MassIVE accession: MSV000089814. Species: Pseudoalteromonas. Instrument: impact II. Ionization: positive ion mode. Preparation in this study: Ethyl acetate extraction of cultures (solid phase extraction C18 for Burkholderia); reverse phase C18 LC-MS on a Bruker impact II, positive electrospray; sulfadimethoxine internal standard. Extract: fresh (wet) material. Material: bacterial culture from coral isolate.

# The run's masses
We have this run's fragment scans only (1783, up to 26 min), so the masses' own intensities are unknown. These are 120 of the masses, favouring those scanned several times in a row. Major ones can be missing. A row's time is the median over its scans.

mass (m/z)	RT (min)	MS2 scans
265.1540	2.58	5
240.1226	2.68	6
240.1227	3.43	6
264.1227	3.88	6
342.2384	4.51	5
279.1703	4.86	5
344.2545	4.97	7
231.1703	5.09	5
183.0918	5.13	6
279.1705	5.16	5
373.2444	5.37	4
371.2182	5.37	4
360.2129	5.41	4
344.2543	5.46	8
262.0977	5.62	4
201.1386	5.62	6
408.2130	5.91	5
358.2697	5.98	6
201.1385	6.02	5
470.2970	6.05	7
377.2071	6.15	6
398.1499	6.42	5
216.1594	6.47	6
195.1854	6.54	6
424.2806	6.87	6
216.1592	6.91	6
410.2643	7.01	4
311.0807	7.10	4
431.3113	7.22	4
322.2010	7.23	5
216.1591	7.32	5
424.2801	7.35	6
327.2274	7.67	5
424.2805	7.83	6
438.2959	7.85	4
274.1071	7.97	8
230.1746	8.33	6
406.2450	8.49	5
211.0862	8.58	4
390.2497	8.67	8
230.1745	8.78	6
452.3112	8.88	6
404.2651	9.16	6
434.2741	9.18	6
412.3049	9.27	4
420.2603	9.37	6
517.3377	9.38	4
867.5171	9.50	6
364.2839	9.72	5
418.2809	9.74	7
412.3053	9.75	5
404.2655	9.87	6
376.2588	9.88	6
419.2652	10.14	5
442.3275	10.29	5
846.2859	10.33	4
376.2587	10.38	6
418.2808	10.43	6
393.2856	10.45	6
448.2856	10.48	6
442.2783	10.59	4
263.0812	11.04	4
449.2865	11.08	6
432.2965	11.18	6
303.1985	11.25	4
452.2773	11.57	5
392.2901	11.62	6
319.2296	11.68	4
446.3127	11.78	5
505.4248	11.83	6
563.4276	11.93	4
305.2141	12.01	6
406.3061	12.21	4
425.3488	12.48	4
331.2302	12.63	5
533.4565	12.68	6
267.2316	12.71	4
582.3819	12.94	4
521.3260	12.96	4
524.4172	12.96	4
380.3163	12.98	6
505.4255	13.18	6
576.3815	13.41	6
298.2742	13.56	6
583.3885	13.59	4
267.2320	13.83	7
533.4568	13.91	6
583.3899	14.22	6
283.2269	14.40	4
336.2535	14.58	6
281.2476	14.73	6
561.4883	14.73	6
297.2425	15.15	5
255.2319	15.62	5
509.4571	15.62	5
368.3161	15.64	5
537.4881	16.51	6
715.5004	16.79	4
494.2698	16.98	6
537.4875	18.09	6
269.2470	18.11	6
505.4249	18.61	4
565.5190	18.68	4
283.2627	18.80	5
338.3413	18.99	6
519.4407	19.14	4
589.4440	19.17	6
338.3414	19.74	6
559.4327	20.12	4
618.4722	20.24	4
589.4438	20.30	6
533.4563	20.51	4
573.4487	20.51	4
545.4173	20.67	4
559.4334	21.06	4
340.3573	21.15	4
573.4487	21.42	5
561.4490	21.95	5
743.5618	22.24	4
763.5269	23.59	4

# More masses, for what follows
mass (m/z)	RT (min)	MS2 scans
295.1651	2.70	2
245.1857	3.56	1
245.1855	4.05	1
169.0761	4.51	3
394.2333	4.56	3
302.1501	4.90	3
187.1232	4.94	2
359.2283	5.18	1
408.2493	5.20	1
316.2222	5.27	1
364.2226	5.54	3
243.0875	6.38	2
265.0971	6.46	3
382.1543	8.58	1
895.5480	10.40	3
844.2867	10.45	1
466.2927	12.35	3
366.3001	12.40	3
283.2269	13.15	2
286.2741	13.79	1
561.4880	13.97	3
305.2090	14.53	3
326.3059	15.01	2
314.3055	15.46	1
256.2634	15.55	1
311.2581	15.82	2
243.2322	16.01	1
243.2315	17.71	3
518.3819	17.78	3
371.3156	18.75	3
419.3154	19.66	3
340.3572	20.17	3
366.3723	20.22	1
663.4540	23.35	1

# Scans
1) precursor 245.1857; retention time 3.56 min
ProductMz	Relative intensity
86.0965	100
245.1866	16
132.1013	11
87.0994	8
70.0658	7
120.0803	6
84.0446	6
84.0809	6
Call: Neutral formula C12H24N2O3 ([M+H]+); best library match Leucylleucine, SMILES CC(C)CC(N)C(=O)NC(CC(C)C)C(=O)O. The spectrum does not separate it from H-Leu-Ile-OH (CCC(C)C(NC(=O)C(N)CC(C)C)C(=O)O).
Fragment ions: m/z 70.0658 C4H8N+; m/z 84.0809 C5H10N+; m/z 86.0965 C5H12N+; m/z 120.0803 C8H10N+; m/z 132.1013 C6H14NO2+; m/z 245.1866 C12H25N2O3+ precursor

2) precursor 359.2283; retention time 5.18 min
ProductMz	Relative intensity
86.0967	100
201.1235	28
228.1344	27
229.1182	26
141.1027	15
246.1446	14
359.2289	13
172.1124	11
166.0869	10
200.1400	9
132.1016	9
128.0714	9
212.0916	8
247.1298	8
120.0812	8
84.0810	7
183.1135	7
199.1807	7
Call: [M+H]+ of C16H30N4O5; a weak lead is Asn-Leu-Ile, CCC(C)C(NC(=O)C(CC(C)C)NC(=O)C(N)CC(N)=O)C(=O)O or something close to it. Confidence 0.51.
Fragment ions: m/z 84.0810 C5H10N+; m/z 86.0967 C5H12N+; m/z 120.0812 C8H10N+; m/z 128.0714 C6H10NO2+; m/z 132.1016 C6H14NO2+; m/z 141.1027 C7H13N2O+; m/z 166.0869 C9H12NO2+; m/z 172.1124 C12H14N+; m/z 183.1135 C9H15N2O2+; m/z 199.1807 C11H23N2O+; m/z 200.1400 C9H18N3O2+; m/z 201.1235 C9H17N2O3+; m/z 212.0916 C10H14NO4+; m/z 228.1344 C10H18N3O3+; m/z 229.1182 C10H17N2O4+; m/z 246.1446 C10H20N3O4+; m/z 247.1298 C10H19N2O5+; m/z 359.2289 C16H31N4O5+ precursor

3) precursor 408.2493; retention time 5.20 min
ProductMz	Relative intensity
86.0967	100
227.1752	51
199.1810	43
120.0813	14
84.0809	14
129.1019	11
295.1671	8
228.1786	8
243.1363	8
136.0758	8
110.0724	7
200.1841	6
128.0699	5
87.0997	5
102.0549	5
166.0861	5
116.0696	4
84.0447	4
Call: Likely Leu-Leu-Tyr, CC(C)CC(N)C(=O)NC(CC(C)C)C(=O)NC(Cc1ccc(O)cc1)C(=O)O or a close isomer (C21H33N3O5, [M+H]+). Confidence 0.88.
Chance of each structure for C21H33N3O5 [M+H]+: Leu-Leu-Tyr, CC(C)CC(N)C(=O)NC(CC(C)C)C(=O)NC(Cc1ccc(O)cc1)C(=O)O 0.07; Leu-Ile-Tyr, CCC(C)C(NC(=O)C(N)CC(C)C)C(=O)NC(Cc1ccc(O)cc1)C(=O)O 0.05; Ile-Leu-Tyr, CCC(C)C(N)C(=O)NC(CC(C)C)C(=O)NC(Cc1ccc(O)cc1)C(=O)O 0.03; something else 0.85
Fragment ions: m/z 84.0447 C4H6NO+; m/z 84.0809 C5H10N+; m/z 86.0967 C5H12N+; m/z 102.0549 C4H8NO2+; m/z 116.0696 C5H10NO2+; m/z 120.0813 C8H10N+; m/z 128.0699 C6H10NO2+; m/z 129.1019 C6H13N2O+; m/z 136.0758 C8H10NO+; m/z 166.0861 C9H12NO2+; m/z 199.1810 C11H23N2O+; m/z 227.1752 C12H23N2O2+

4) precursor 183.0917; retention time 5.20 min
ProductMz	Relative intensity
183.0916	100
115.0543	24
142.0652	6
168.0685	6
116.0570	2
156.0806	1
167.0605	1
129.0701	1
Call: C12H10N2, seen as [M+H]+. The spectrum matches Harman, Cc1nccc2c1[nH]c1ccccc12 (MSI level 2).
Fragment ions: m/z 115.0543 C9H7+ (loss of C3H4N2); m/z 129.0701 C10H9+ (loss of C2H2N2); m/z 142.0652 C10H8N+ (loss of C2H3N); m/z 156.0806 C11H10N+ (loss of HCN); m/z 167.0605 C11H7N2+ (loss of CH4); m/z 168.0685 C11H8N2+•; m/z 183.0916 C12H11N2+ precursor

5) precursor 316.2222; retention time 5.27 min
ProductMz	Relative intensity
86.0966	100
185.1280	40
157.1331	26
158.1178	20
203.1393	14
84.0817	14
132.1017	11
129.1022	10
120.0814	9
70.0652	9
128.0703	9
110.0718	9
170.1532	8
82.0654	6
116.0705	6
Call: [M+H]+ of C15H29N3O4; a weak lead is Ala-Leu-Ile, CCC(C)C(NC(=O)C(CC(C)C)NC(=O)C(C)N)C(=O)O or something close to it. Confidence 0.51.
Fragment ions: m/z 70.0652 C4H8N+; m/z 82.0654 C5H8N+; m/z 84.0817 C5H10N+; m/z 86.0966 C5H12N+; m/z 110.0718 C5H8N3+; m/z 116.0705 C5H10NO2+; m/z 120.0814 C8H10N+; m/z 128.0703 C6H10NO2+; m/z 129.1022 C6H13N2O+; m/z 132.1017 C6H14NO2+; m/z 157.1331 C8H17N2O+; m/z 158.1178 C8H16NO2+; m/z 170.1532 C10H20NO+; m/z 185.1280 C9H17N2O2+; m/z 203.1393 C9H19N2O3+

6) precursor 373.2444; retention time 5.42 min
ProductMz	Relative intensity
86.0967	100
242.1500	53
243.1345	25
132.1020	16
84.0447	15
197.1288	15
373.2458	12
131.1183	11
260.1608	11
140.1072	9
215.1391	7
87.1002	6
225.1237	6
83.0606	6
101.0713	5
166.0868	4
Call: [M+H]+ of C17H32N4O5; a weak lead is Gln-Leu-Ile, CCC(C)C(NC(=O)C(CC(C)C)NC(=O)C(N)CCC(N)=O)C(=O)O or something close to it. Confidence 0.51.
Fragment ions: m/z 83.0606 C4H7N2+; m/z 84.0447 C4H6NO+; m/z 86.0967 C5H12N+; m/z 101.0713 C4H9N2O+; m/z 131.1183 C6H15N2O+; m/z 132.1020 C6H14NO2+; m/z 140.1072 C8H14NO+; m/z 166.0868 C9H12NO2+; m/z 197.1288 C10H17N2O2+; m/z 215.1391 C10H19N2O3+; m/z 225.1237 C11H17N2O3+; m/z 242.1500 C11H20N3O3+; m/z 243.1345 C11H19N2O4+; m/z 260.1608 C11H22N3O4+; m/z 373.2458 C17H33N4O5+ precursor

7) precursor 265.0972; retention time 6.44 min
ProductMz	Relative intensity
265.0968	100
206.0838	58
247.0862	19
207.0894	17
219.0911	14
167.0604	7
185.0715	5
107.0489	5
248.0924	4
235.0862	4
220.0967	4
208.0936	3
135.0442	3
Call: Tentatively Perlolyrine, OCc1ccc(-c2nccc3c2[nH]c2ccccc23)o1 (C16H12N2O2, [M+H]+). Confidence 0.55.
Chance of each structure for C16H12N2O2 [M+H]+: Perlolyrine, OCc1ccc(-c2nccc3c2[nH]c2ccccc23)o1 0.55; something else 0.45
Fragment ions: m/z 107.0489 C7H7O+; m/z 135.0442 C8H7O2+; m/z 167.0604 C11H7N2+ (loss of C5H6O2); m/z 185.0715 C11H9N2O+ (loss of C5H4O); m/z 206.0838 C14H10N2+•; m/z 219.0911 C15H11N2+ (loss of CH2O2); m/z 235.0862 C15H11N2O+ (loss of CH2O); m/z 247.0862 C16H11N2O+ (loss of H2O); m/z 265.0968 C16H13N2O2+ precursor

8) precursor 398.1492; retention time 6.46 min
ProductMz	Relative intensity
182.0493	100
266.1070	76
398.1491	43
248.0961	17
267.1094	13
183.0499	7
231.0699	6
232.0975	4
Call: Tentatively 2-Methylthioribosyl-trans-zeatin, CSc1nc(NCC=C(C)CO)c2ncn(C3OC(CO)C(O)C3O)c2n1 (C16H23N5O5S, [M+H]+). Confidence 0.69.
Chance of each structure for C16H23N5O5S [M+H]+: 2-Methylthioribosyl-trans-zeatin, CSc1nc(NCC=C(C)CO)c2ncn(C3OC(CO)C(O)C3O)c2n1 0.69; something else 0.31
Fragment ions: m/z 182.0493 C6H8N5S+; m/z 231.0699 C11H11N4S+; m/z 232.0975 C13H14NO3+; m/z 266.1070 C11H16N5OS+; m/z 398.1491 C16H24N5O5S+ precursor

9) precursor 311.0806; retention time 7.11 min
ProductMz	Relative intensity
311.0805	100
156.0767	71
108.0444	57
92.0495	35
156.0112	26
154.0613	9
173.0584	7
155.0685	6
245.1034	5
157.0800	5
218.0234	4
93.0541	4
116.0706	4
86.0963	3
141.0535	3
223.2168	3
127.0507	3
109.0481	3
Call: Sulfadimethoxine, C12H14N4O4S, [M+H]+, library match (level 2). SMILES COc1cc(NS(=O)(=O)c2ccc(N)cc2)nc(OC)n1 The spectrum does not separate it from Sulfadoxine (COc1ncnc(NS(=O)(=O)c2ccc(N)cc2)c1OC).
Fragment ions: m/z 92.0495 C6H6N+; m/z 108.0444 C6H6NO+; m/z 127.0507 C5H7N2O2+; m/z 154.0613 C6H8N3O2+; m/z 156.0112 C6H6NO2S+; m/z 156.0767 C6H10N3O2+; m/z 218.0234 C6H8N3O4S+ (loss of C6H7N); m/z 245.1034 C12H13N4O2+ (loss of H2O2S); m/z 311.0805 C12H15N4O4S+ precursor

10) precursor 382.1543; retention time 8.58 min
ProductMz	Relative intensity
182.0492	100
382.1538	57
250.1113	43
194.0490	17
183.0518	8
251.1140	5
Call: Likely CSc1nc(NCC=C(C)C)c2ncn(C3OC(CO)C(O)C3O)c2n1 (C16H23N5O4S, [M+H]+). Confidence 0.77.
Chance of each structure for C16H23N5O4S [M+H]+: CSc1nc(NCC=C(C)C)c2ncn(C3OC(CO)C(O)C3O)c2n1 0.77; something else 0.23
Fragment ions: m/z 182.0492 C6H8N5S+; m/z 382.1538 C16H24N5O4S+ precursor

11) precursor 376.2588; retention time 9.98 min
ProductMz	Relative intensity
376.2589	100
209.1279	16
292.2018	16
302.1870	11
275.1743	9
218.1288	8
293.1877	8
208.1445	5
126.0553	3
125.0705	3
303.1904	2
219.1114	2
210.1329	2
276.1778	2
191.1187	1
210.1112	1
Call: Likely CC(C)(C)C(=O)Nc1cc(NC(=O)C(C)(C)C)cc(NC(=O)C(C)(C)C)c1 (C21H33N3O3, [M+H]+). Confidence 0.71.
Chance of each structure for C21H33N3O3 [M+H]+: CC(C)(C)C(=O)Nc1cc(NC(=O)C(C)(C)C)cc(NC(=O)C(C)(C)C)c1 0.71; something else 0.29
Fragment ions: m/z 125.0705 C6H9N2O+; m/z 126.0553 C6H8NO2+; m/z 191.1187 C11H15N2O+; m/z 208.1445 C11H18N3O+; m/z 209.1279 C11H17N2O2+; m/z 218.1288 C12H16N3O+; m/z 292.2018 C16H26N3O2+ (piece *Nc1cc(NC(=O)C(C)(C)C)cc(NC(=O)C(C)(C)C)c1); m/z 293.1877 C19H23N3+•; m/z 302.1870 C17H24N3O2+ (loss of C4H10O); m/z 376.2589 C21H34N3O3+ precursor

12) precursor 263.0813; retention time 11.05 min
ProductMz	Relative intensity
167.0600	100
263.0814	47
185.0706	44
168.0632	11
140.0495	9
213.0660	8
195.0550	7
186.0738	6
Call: Tentatively furan-2-yl(9H-pyrido[3,4-b]indol-1-yl)methanone, O=C(c1ccco1)c1nccc2c1[nH]c1ccccc12 (C16H10N2O2, [M+H]+). Confidence 0.66.
Chance of each structure for C16H10N2O2 [M+H]+: furan-2-yl(9H-pyrido[3,4-b]indol-1-yl)methanone, O=C(c1ccco1)c1nccc2c1[nH]c1ccccc12 0.66; furan-2-yl(pyrrolo[1,2-a]quinoxalin-4-yl)methanone, O=C(c1ccco1)c1nc2ccccc2n2cccc12 0.03; something else 0.31
Fragment ions: m/z 140.0495 C10H6N+; m/z 167.0600 C11H7N2+ (loss of C5H4O2); m/z 195.0550 C12H7N2O+ (loss of C4H4O); m/z 213.0660 C12H9N2O2+ (loss of C4H2); m/z 263.0814 C16H11N2O2+ precursor

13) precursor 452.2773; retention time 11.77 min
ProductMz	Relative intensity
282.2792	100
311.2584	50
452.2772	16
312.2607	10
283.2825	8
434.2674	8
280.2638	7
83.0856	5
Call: LPE 16:1, C21H42NO7P, [M+H]+; lysophosphatidylethanolamine by its class-specific fragments.
Fragment ions: m/z 83.0856 C6H11+; m/z 280.2638 C18H34NO+; m/z 282.2792 C18H36NO+; m/z 311.2584 C19H35O3+; m/z 434.2674 C21H41NO6P+ (loss of H2O); m/z 452.2772 C21H43NO7P+ precursor

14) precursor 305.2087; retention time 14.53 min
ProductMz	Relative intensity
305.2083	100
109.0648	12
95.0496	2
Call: Tentatively the lipid FA 16:2;O methyl ester (C17H30O3, [M+Na]+). Another ion of the same compound would help confirm this. Confidence 0.77.
Fragment ions: m/z 95.0496 C6H7O+; m/z 109.0648 C7H9O+; m/z 305.2083 C17H30NaO3+ precursor

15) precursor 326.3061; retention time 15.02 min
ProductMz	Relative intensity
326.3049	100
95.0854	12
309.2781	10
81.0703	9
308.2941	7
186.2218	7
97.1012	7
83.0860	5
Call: [M+H]+ of NAE 18:1, C20H39NO2. Confidence 0.93.
Fragment ions: m/z 81.0703 C6H9+; m/z 83.0860 C6H11+; m/z 95.0854 C7H11+; m/z 97.1012 C7H13+; m/z 186.2218 C12H28N+; m/z 308.2941 C20H38NO+ (loss of H2O); m/z 309.2781 C20H37O2+ (loss of NH3); m/z 326.3049 C20H40NO2+ precursor

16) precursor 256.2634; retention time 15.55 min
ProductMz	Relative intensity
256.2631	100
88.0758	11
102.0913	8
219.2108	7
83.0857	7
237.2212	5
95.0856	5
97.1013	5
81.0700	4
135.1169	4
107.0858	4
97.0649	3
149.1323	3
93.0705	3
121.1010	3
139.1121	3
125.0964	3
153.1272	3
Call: Likely Palmitamide, CCCCCCCCCCCCCCCC(N)=O or a close isomer (C16H33NO, [M+H]+). Confidence 0.82.
Chance of each structure for C16H33NO [M+H]+: Palmitamide, CCCCCCCCCCCCCCCC(N)=O 0.48; something else 0.52
Fragment ions: m/z 81.0700 C6H9+; m/z 83.0857 C6H11+; m/z 88.0758 C4H10NO+; m/z 93.0705 C7H9+; m/z 95.0856 C7H11+; m/z 97.0649 C6H9O+; m/z 97.1013 C7H13+; m/z 102.0913 C5H12NO+; m/z 107.0858 C8H11+; m/z 121.1010 C9H13+; m/z 125.0964 C8H13O+; m/z 135.1169 C10H15+; m/z 139.1121 C9H15O+; m/z 256.2631 C16H34NO+ precursor

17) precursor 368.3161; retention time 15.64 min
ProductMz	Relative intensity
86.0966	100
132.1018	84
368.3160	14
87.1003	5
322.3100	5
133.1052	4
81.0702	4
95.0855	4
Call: [M+H]+ of FA 16:1 amide of leucine, C22H41NO3. Confidence 0.94.
Fragment ions: m/z 81.0702 C6H9+; m/z 86.0966 C5H12N+; m/z 95.0855 C7H11+; m/z 132.1018 C6H14NO2+; m/z 322.3100 C21H40NO+ (loss of CH2O2); m/z 368.3160 C22H42NO3+ precursor

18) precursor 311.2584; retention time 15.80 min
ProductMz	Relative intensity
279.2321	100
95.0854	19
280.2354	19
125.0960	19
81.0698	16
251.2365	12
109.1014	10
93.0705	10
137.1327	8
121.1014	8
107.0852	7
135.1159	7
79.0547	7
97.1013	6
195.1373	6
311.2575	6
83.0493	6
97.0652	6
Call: Probably FA 18:2;O methyl ester, C19H34O3, as [M+H]+. Confidence 0.74.
Fragment ions: m/z 79.0547 C6H7+; m/z 81.0698 C6H9+; m/z 83.0493 C5H7O+; m/z 93.0705 C7H9+; m/z 95.0854 C7H11+; m/z 97.0652 C6H9O+; m/z 97.1013 C7H13+; m/z 107.0852 C8H11+; m/z 109.1014 C8H13+; m/z 121.1014 C9H13+; m/z 125.0960 C8H13O+; m/z 135.1159 C10H15+; m/z 137.1327 C10H17+; m/z 195.1373 C12H19O2+; m/z 251.2365 C17H31O+ (loss of C2H4O2); m/z 279.2321 C18H31O2+ (loss of CH4O); m/z 311.2575 C19H35O3+ precursor

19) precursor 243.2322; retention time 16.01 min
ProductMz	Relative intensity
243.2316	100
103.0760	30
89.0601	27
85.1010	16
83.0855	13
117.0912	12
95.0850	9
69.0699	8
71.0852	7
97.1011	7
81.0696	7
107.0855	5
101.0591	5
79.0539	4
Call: Tentatively the lipid FA 15:0 (C15H30O2, [M+H]+). Confidence 0.64.
Fragment ions: m/z 69.0699 C5H9+; m/z 71.0852 C5H11+; m/z 79.0539 C6H7+; m/z 81.0696 C6H9+; m/z 83.0855 C6H11+; m/z 85.1010 C6H13+; m/z 95.0850 C7H11+; m/z 97.1011 C7H13+; m/z 101.0591 C5H9O2+; m/z 103.0760 C5H11O2+; m/z 107.0855 C8H11+; m/z 117.0912 C6H13O2+; m/z 243.2316 C15H31O2+ precursor

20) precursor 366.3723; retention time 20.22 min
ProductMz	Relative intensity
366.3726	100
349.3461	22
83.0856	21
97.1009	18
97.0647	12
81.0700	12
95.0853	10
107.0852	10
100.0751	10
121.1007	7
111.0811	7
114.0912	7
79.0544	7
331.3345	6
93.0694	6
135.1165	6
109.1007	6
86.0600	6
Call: Tentatively the lipid FA 24:1 amide (C24H47NO, [M+H]+). Confidence 0.56.
Fragment ions: m/z 79.0544 C6H7+; m/z 81.0700 C6H9+; m/z 83.0856 C6H11+; m/z 86.0600 C4H8NO+; m/z 93.0694 C7H9+; m/z 95.0853 C7H11+; m/z 97.0647 C6H9O+; m/z 97.1009 C7H13+; m/z 100.0751 C5H10NO+; m/z 107.0852 C8H11+; m/z 109.1007 C8H13+; m/z 111.0811 C7H11O+; m/z 114.0912 C6H12NO+; m/z 121.1007 C9H13+; m/z 135.1165 C10H15+; m/z 349.3461 C24H45O+ (loss of NH3); m/z 366.3726 C24H48NO+ precursor

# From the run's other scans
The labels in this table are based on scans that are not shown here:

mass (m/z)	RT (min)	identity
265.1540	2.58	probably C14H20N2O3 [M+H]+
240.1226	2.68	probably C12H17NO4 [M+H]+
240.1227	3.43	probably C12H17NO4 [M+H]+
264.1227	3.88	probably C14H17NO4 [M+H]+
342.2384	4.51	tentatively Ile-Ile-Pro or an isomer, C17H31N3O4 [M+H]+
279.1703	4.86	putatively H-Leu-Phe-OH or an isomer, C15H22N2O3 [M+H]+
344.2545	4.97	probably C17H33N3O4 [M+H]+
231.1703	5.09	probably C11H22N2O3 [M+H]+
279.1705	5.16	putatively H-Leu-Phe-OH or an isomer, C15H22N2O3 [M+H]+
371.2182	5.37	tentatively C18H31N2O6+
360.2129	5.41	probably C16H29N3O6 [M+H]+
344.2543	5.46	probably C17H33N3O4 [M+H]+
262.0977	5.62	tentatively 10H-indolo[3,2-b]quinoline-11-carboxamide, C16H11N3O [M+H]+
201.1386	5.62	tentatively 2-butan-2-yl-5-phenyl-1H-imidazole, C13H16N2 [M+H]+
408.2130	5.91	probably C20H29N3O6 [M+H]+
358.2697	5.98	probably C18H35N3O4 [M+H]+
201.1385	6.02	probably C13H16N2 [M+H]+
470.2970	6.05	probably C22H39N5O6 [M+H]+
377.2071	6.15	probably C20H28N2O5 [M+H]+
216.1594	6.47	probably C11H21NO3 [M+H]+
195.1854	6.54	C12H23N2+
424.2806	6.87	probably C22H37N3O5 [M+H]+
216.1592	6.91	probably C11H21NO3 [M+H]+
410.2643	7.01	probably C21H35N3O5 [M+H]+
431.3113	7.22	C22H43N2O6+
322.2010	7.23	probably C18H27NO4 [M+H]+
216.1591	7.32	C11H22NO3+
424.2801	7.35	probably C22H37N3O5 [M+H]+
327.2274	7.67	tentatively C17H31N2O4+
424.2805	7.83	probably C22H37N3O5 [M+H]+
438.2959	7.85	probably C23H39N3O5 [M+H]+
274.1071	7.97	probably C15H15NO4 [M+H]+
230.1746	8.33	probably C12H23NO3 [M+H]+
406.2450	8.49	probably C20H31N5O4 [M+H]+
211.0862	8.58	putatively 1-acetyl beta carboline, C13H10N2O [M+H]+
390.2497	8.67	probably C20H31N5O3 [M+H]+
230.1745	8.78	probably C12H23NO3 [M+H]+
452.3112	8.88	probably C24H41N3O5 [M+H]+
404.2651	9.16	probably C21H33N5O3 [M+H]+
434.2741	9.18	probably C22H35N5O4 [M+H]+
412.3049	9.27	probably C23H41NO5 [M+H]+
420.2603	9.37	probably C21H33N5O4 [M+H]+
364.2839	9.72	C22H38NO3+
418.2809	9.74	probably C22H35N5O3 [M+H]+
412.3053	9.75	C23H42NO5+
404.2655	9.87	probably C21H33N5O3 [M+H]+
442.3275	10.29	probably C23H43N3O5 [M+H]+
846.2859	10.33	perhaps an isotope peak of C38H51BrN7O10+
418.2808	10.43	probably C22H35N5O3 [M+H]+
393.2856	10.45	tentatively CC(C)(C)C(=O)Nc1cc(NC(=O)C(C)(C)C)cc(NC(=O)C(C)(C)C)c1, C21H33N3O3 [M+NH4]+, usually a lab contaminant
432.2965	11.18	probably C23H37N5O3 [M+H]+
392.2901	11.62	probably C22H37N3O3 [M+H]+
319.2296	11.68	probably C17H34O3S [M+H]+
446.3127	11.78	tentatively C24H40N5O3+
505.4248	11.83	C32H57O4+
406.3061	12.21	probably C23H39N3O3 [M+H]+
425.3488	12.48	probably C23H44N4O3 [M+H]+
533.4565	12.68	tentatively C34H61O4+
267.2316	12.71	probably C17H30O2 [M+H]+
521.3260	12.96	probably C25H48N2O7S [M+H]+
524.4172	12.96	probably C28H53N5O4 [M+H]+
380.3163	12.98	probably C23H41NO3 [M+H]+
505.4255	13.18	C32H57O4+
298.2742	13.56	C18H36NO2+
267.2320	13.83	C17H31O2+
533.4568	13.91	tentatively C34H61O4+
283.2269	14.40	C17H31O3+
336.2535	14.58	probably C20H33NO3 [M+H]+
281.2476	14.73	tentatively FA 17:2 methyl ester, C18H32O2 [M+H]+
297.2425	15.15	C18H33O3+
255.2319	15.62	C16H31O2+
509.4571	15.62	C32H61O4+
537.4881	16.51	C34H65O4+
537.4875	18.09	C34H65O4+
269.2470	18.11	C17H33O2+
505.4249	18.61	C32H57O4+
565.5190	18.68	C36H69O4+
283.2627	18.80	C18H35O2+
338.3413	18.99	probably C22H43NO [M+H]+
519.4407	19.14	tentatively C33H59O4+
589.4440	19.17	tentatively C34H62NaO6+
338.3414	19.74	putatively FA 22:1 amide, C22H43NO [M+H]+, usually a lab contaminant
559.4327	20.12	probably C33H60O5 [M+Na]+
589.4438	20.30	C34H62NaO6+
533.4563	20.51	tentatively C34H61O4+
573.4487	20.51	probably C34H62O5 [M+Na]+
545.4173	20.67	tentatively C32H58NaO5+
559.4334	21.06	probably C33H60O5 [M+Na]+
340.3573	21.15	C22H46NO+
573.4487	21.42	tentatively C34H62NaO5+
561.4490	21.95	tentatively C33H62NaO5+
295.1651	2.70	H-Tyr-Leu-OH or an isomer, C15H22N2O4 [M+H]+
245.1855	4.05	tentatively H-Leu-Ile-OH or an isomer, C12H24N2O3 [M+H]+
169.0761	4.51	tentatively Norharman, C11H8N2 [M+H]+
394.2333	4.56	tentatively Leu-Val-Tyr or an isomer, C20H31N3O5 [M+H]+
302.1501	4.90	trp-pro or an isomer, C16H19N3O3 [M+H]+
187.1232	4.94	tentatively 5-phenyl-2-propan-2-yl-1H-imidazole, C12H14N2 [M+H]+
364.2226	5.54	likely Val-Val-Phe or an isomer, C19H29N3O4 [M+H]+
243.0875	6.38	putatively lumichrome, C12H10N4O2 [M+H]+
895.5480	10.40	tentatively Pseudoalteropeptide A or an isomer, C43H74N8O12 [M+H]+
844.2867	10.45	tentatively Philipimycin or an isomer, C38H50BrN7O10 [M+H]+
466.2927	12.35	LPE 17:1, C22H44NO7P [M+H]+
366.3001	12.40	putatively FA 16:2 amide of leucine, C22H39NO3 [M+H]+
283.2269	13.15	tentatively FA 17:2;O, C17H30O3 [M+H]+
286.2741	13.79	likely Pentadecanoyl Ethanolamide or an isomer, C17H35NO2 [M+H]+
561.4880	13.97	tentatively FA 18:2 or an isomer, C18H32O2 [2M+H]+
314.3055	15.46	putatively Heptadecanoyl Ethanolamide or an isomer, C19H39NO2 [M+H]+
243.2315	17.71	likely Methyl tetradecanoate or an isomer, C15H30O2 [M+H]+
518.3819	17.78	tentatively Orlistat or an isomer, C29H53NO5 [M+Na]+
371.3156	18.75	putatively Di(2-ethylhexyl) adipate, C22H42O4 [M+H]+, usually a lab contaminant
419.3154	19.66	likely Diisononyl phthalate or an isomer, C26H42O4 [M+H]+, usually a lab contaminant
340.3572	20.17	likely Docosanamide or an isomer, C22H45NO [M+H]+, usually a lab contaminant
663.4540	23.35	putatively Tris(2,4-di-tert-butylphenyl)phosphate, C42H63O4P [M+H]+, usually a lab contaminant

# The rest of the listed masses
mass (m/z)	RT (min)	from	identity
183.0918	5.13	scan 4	putatively Harman, C12H10N2 [M+H]+
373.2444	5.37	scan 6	tentatively Gln-Leu-Ile or an isomer, C17H32N4O5 [M+H]+
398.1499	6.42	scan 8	tentatively 2-Methylthioribosyl-trans-zeatin, C16H23N5O5S [M+H]+
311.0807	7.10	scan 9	putatively Sulfadimethoxine or an isomer, C12H14N4O4S [M+H]+, often an added standard
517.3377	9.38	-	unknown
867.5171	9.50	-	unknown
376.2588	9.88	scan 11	likely CC(C)(C)C(=O)Nc1cc(NC(=O)C(C)(C)C)cc(NC(=O)C(C)(C)C)c1, C21H33N3O3 [M+H]+, usually a lab contaminant
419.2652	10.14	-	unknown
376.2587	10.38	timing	probably [M+H]+ of the molecule that gives 393.2856 (C21H33N3O3), usually a lab contaminant
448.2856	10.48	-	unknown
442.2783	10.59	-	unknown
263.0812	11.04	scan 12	tentatively furan-2-yl(9H-pyrido[3,4-b]indol-1-yl)methanone, C16H10N2O2 [M+H]+
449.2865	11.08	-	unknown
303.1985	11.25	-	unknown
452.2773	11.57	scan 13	LPE 16:1, C21H42NO7P [M+H]+
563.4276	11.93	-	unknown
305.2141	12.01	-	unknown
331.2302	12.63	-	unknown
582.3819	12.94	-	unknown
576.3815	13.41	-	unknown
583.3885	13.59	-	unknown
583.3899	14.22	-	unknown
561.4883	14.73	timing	probably [2M+H]+ of the molecule that gives 281.2476 (tentatively FA 17:2 methyl ester)
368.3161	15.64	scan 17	FA 16:1 amide of leucine, C22H41NO3 [M+H]+
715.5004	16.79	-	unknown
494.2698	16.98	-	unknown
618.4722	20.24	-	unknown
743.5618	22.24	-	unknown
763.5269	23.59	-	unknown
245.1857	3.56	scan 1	putatively Leucylleucine or an isomer, C12H24N2O3 [M+H]+
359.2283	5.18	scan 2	tentatively Asn-Leu-Ile or an isomer, C16H30N4O5 [M+H]+
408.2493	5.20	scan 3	likely Leu-Leu-Tyr or an isomer, C21H33N3O5 [M+H]+
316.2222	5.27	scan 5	tentatively Ala-Leu-Ile or an isomer, C15H29N3O4 [M+H]+
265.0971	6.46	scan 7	tentatively Perlolyrine, C16H12N2O2 [M+H]+
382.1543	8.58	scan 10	likely CSc1nc(NCC=C(C)C)c2ncn(C3OC(CO)C(O)C3O)c2n1, C16H23N5O4S [M+H]+
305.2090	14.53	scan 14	tentatively FA 16:2;O methyl ester, C17H30O3 [M+Na]+
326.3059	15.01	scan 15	NAE 18:1, C20H39NO2 [M+H]+
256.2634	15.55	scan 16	likely Palmitamide or an isomer, C16H33NO [M+H]+, usually a lab contaminant
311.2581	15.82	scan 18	likely FA 18:2;O methyl ester, C19H34O3 [M+H]+
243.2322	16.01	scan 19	tentatively FA 15:0, C15H30O2 [M+H]+
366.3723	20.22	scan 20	tentatively FA 24:1 amide, C24H47NO [M+H]+, usually a lab contaminant

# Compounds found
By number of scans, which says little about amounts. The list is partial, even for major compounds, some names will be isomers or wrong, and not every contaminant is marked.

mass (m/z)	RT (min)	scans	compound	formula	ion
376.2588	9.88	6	likely CC(C)(C)C(=O)Nc1cc(NC(=O)C(C)(C)C)cc(NC(=O)C(C)(C)C)c1, usually a lab contaminant	C21H33N3O3	[M+H]+
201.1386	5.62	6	tentatively 2-butan-2-yl-5-phenyl-1H-imidazole	C13H16N2	[M+H]+
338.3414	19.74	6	putatively FA 22:1 amide, usually a lab contaminant	C22H43NO	[M+H]+
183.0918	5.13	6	putatively Harman	C12H10N2	[M+H]+
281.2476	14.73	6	tentatively FA 17:2 methyl ester	C18H32O2	[M+H]+
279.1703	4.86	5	putatively H-Leu-Phe-OH or an isomer	C15H22N2O3	[M+H]+
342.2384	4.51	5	tentatively Ile-Ile-Pro or an isomer	C17H31N3O4	[M+H]+
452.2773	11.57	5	LPE 16:1	C21H42NO7P	[M+H]+
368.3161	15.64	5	FA 16:1 amide of leucine	C22H41NO3	[M+H]+
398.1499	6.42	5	tentatively 2-Methylthioribosyl-trans-zeatin	C16H23N5O5S	[M+H]+
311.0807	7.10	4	putatively Sulfadimethoxine or an isomer, often an added standard	C12H14N4O4S	[M+H]+
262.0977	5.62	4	tentatively 10H-indolo[3,2-b]quinoline-11-carboxamide	C16H11N3O	[M+H]+
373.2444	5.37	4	tentatively Gln-Leu-Ile or an isomer	C17H32N4O5	[M+H]+
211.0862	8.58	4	putatively 1-acetyl beta carboline	C13H10N2O	[M+H]+
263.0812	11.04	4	tentatively furan-2-yl(9H-pyrido[3,4-b]indol-1-yl)methanone	C16H10N2O2	[M+H]+
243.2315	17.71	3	likely Methyl tetradecanoate or an isomer	C15H30O2	[M+H]+
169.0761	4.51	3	tentatively Norharman	C11H8N2	[M+H]+
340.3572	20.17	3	likely Docosanamide or an isomer, usually a lab contaminant	C22H45NO	[M+H]+
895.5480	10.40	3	tentatively Pseudoalteropeptide A or an isomer	C43H74N8O12	[M+H]+
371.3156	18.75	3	putatively Di(2-ethylhexyl) adipate, usually a lab contaminant	C22H42O4	[M+H]+
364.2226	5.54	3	likely Val-Val-Phe or an isomer	C19H29N3O4	[M+H]+
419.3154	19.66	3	likely Diisononyl phthalate or an isomer, usually a lab contaminant	C26H42O4	[M+H]+
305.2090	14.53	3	tentatively FA 16:2;O methyl ester	C17H30O3	[M+Na]+
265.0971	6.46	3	tentatively Perlolyrine	C16H12N2O2	[M+H]+
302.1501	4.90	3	trp-pro or an isomer	C16H19N3O3	[M+H]+
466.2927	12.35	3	LPE 17:1	C22H44NO7P	[M+H]+
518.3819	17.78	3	tentatively Orlistat or an isomer	C29H53NO5	[M+Na]+
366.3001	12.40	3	putatively FA 16:2 amide of leucine	C22H39NO3	[M+H]+
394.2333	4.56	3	tentatively Leu-Val-Tyr or an isomer	C20H31N3O5	[M+H]+
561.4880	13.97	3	tentatively FA 18:2 or an isomer	C18H32O2	[2M+H]+
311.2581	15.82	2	likely FA 18:2;O methyl ester	C19H34O3	[M+H]+
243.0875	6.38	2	putatively lumichrome	C12H10N4O2	[M+H]+
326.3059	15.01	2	NAE 18:1	C20H39NO2	[M+H]+
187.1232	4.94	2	tentatively 5-phenyl-2-propan-2-yl-1H-imidazole	C12H14N2	[M+H]+
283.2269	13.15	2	tentatively FA 17:2;O	C17H30O3	[M+H]+
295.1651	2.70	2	H-Tyr-Leu-OH or an isomer	C15H22N2O4	[M+H]+
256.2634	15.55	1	likely Palmitamide or an isomer, usually a lab contaminant	C16H33NO	[M+H]+
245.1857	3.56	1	putatively Leucylleucine or an isomer	C12H24N2O3	[M+H]+
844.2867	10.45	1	tentatively Philipimycin or an isomer	C38H50BrN7O10	[M+H]+
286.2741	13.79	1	likely Pentadecanoyl Ethanolamide or an isomer	C17H35NO2	[M+H]+
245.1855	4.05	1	tentatively H-Leu-Ile-OH or an isomer	C12H24N2O3	[M+H]+
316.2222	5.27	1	tentatively Ala-Leu-Ile or an isomer	C15H29N3O4	[M+H]+
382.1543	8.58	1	likely CSc1nc(NCC=C(C)C)c2ncn(C3OC(CO)C(O)C3O)c2n1	C16H23N5O4S	[M+H]+
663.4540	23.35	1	putatively Tris(2,4-di-tert-butylphenyl)phosphate, usually a lab contaminant	C42H63O4P	[M+H]+
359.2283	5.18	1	tentatively Asn-Leu-Ile or an isomer	C16H30N4O5	[M+H]+
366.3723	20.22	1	tentatively FA 24:1 amide, usually a lab contaminant	C24H47NO	[M+H]+
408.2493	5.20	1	likely Leu-Leu-Tyr or an isomer	C21H33N3O5	[M+H]+
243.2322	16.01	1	tentatively FA 15:0	C15H30O2	[M+H]+
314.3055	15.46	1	putatively Heptadecanoyl Ethanolamide or an isomer	C19H39NO2	[M+H]+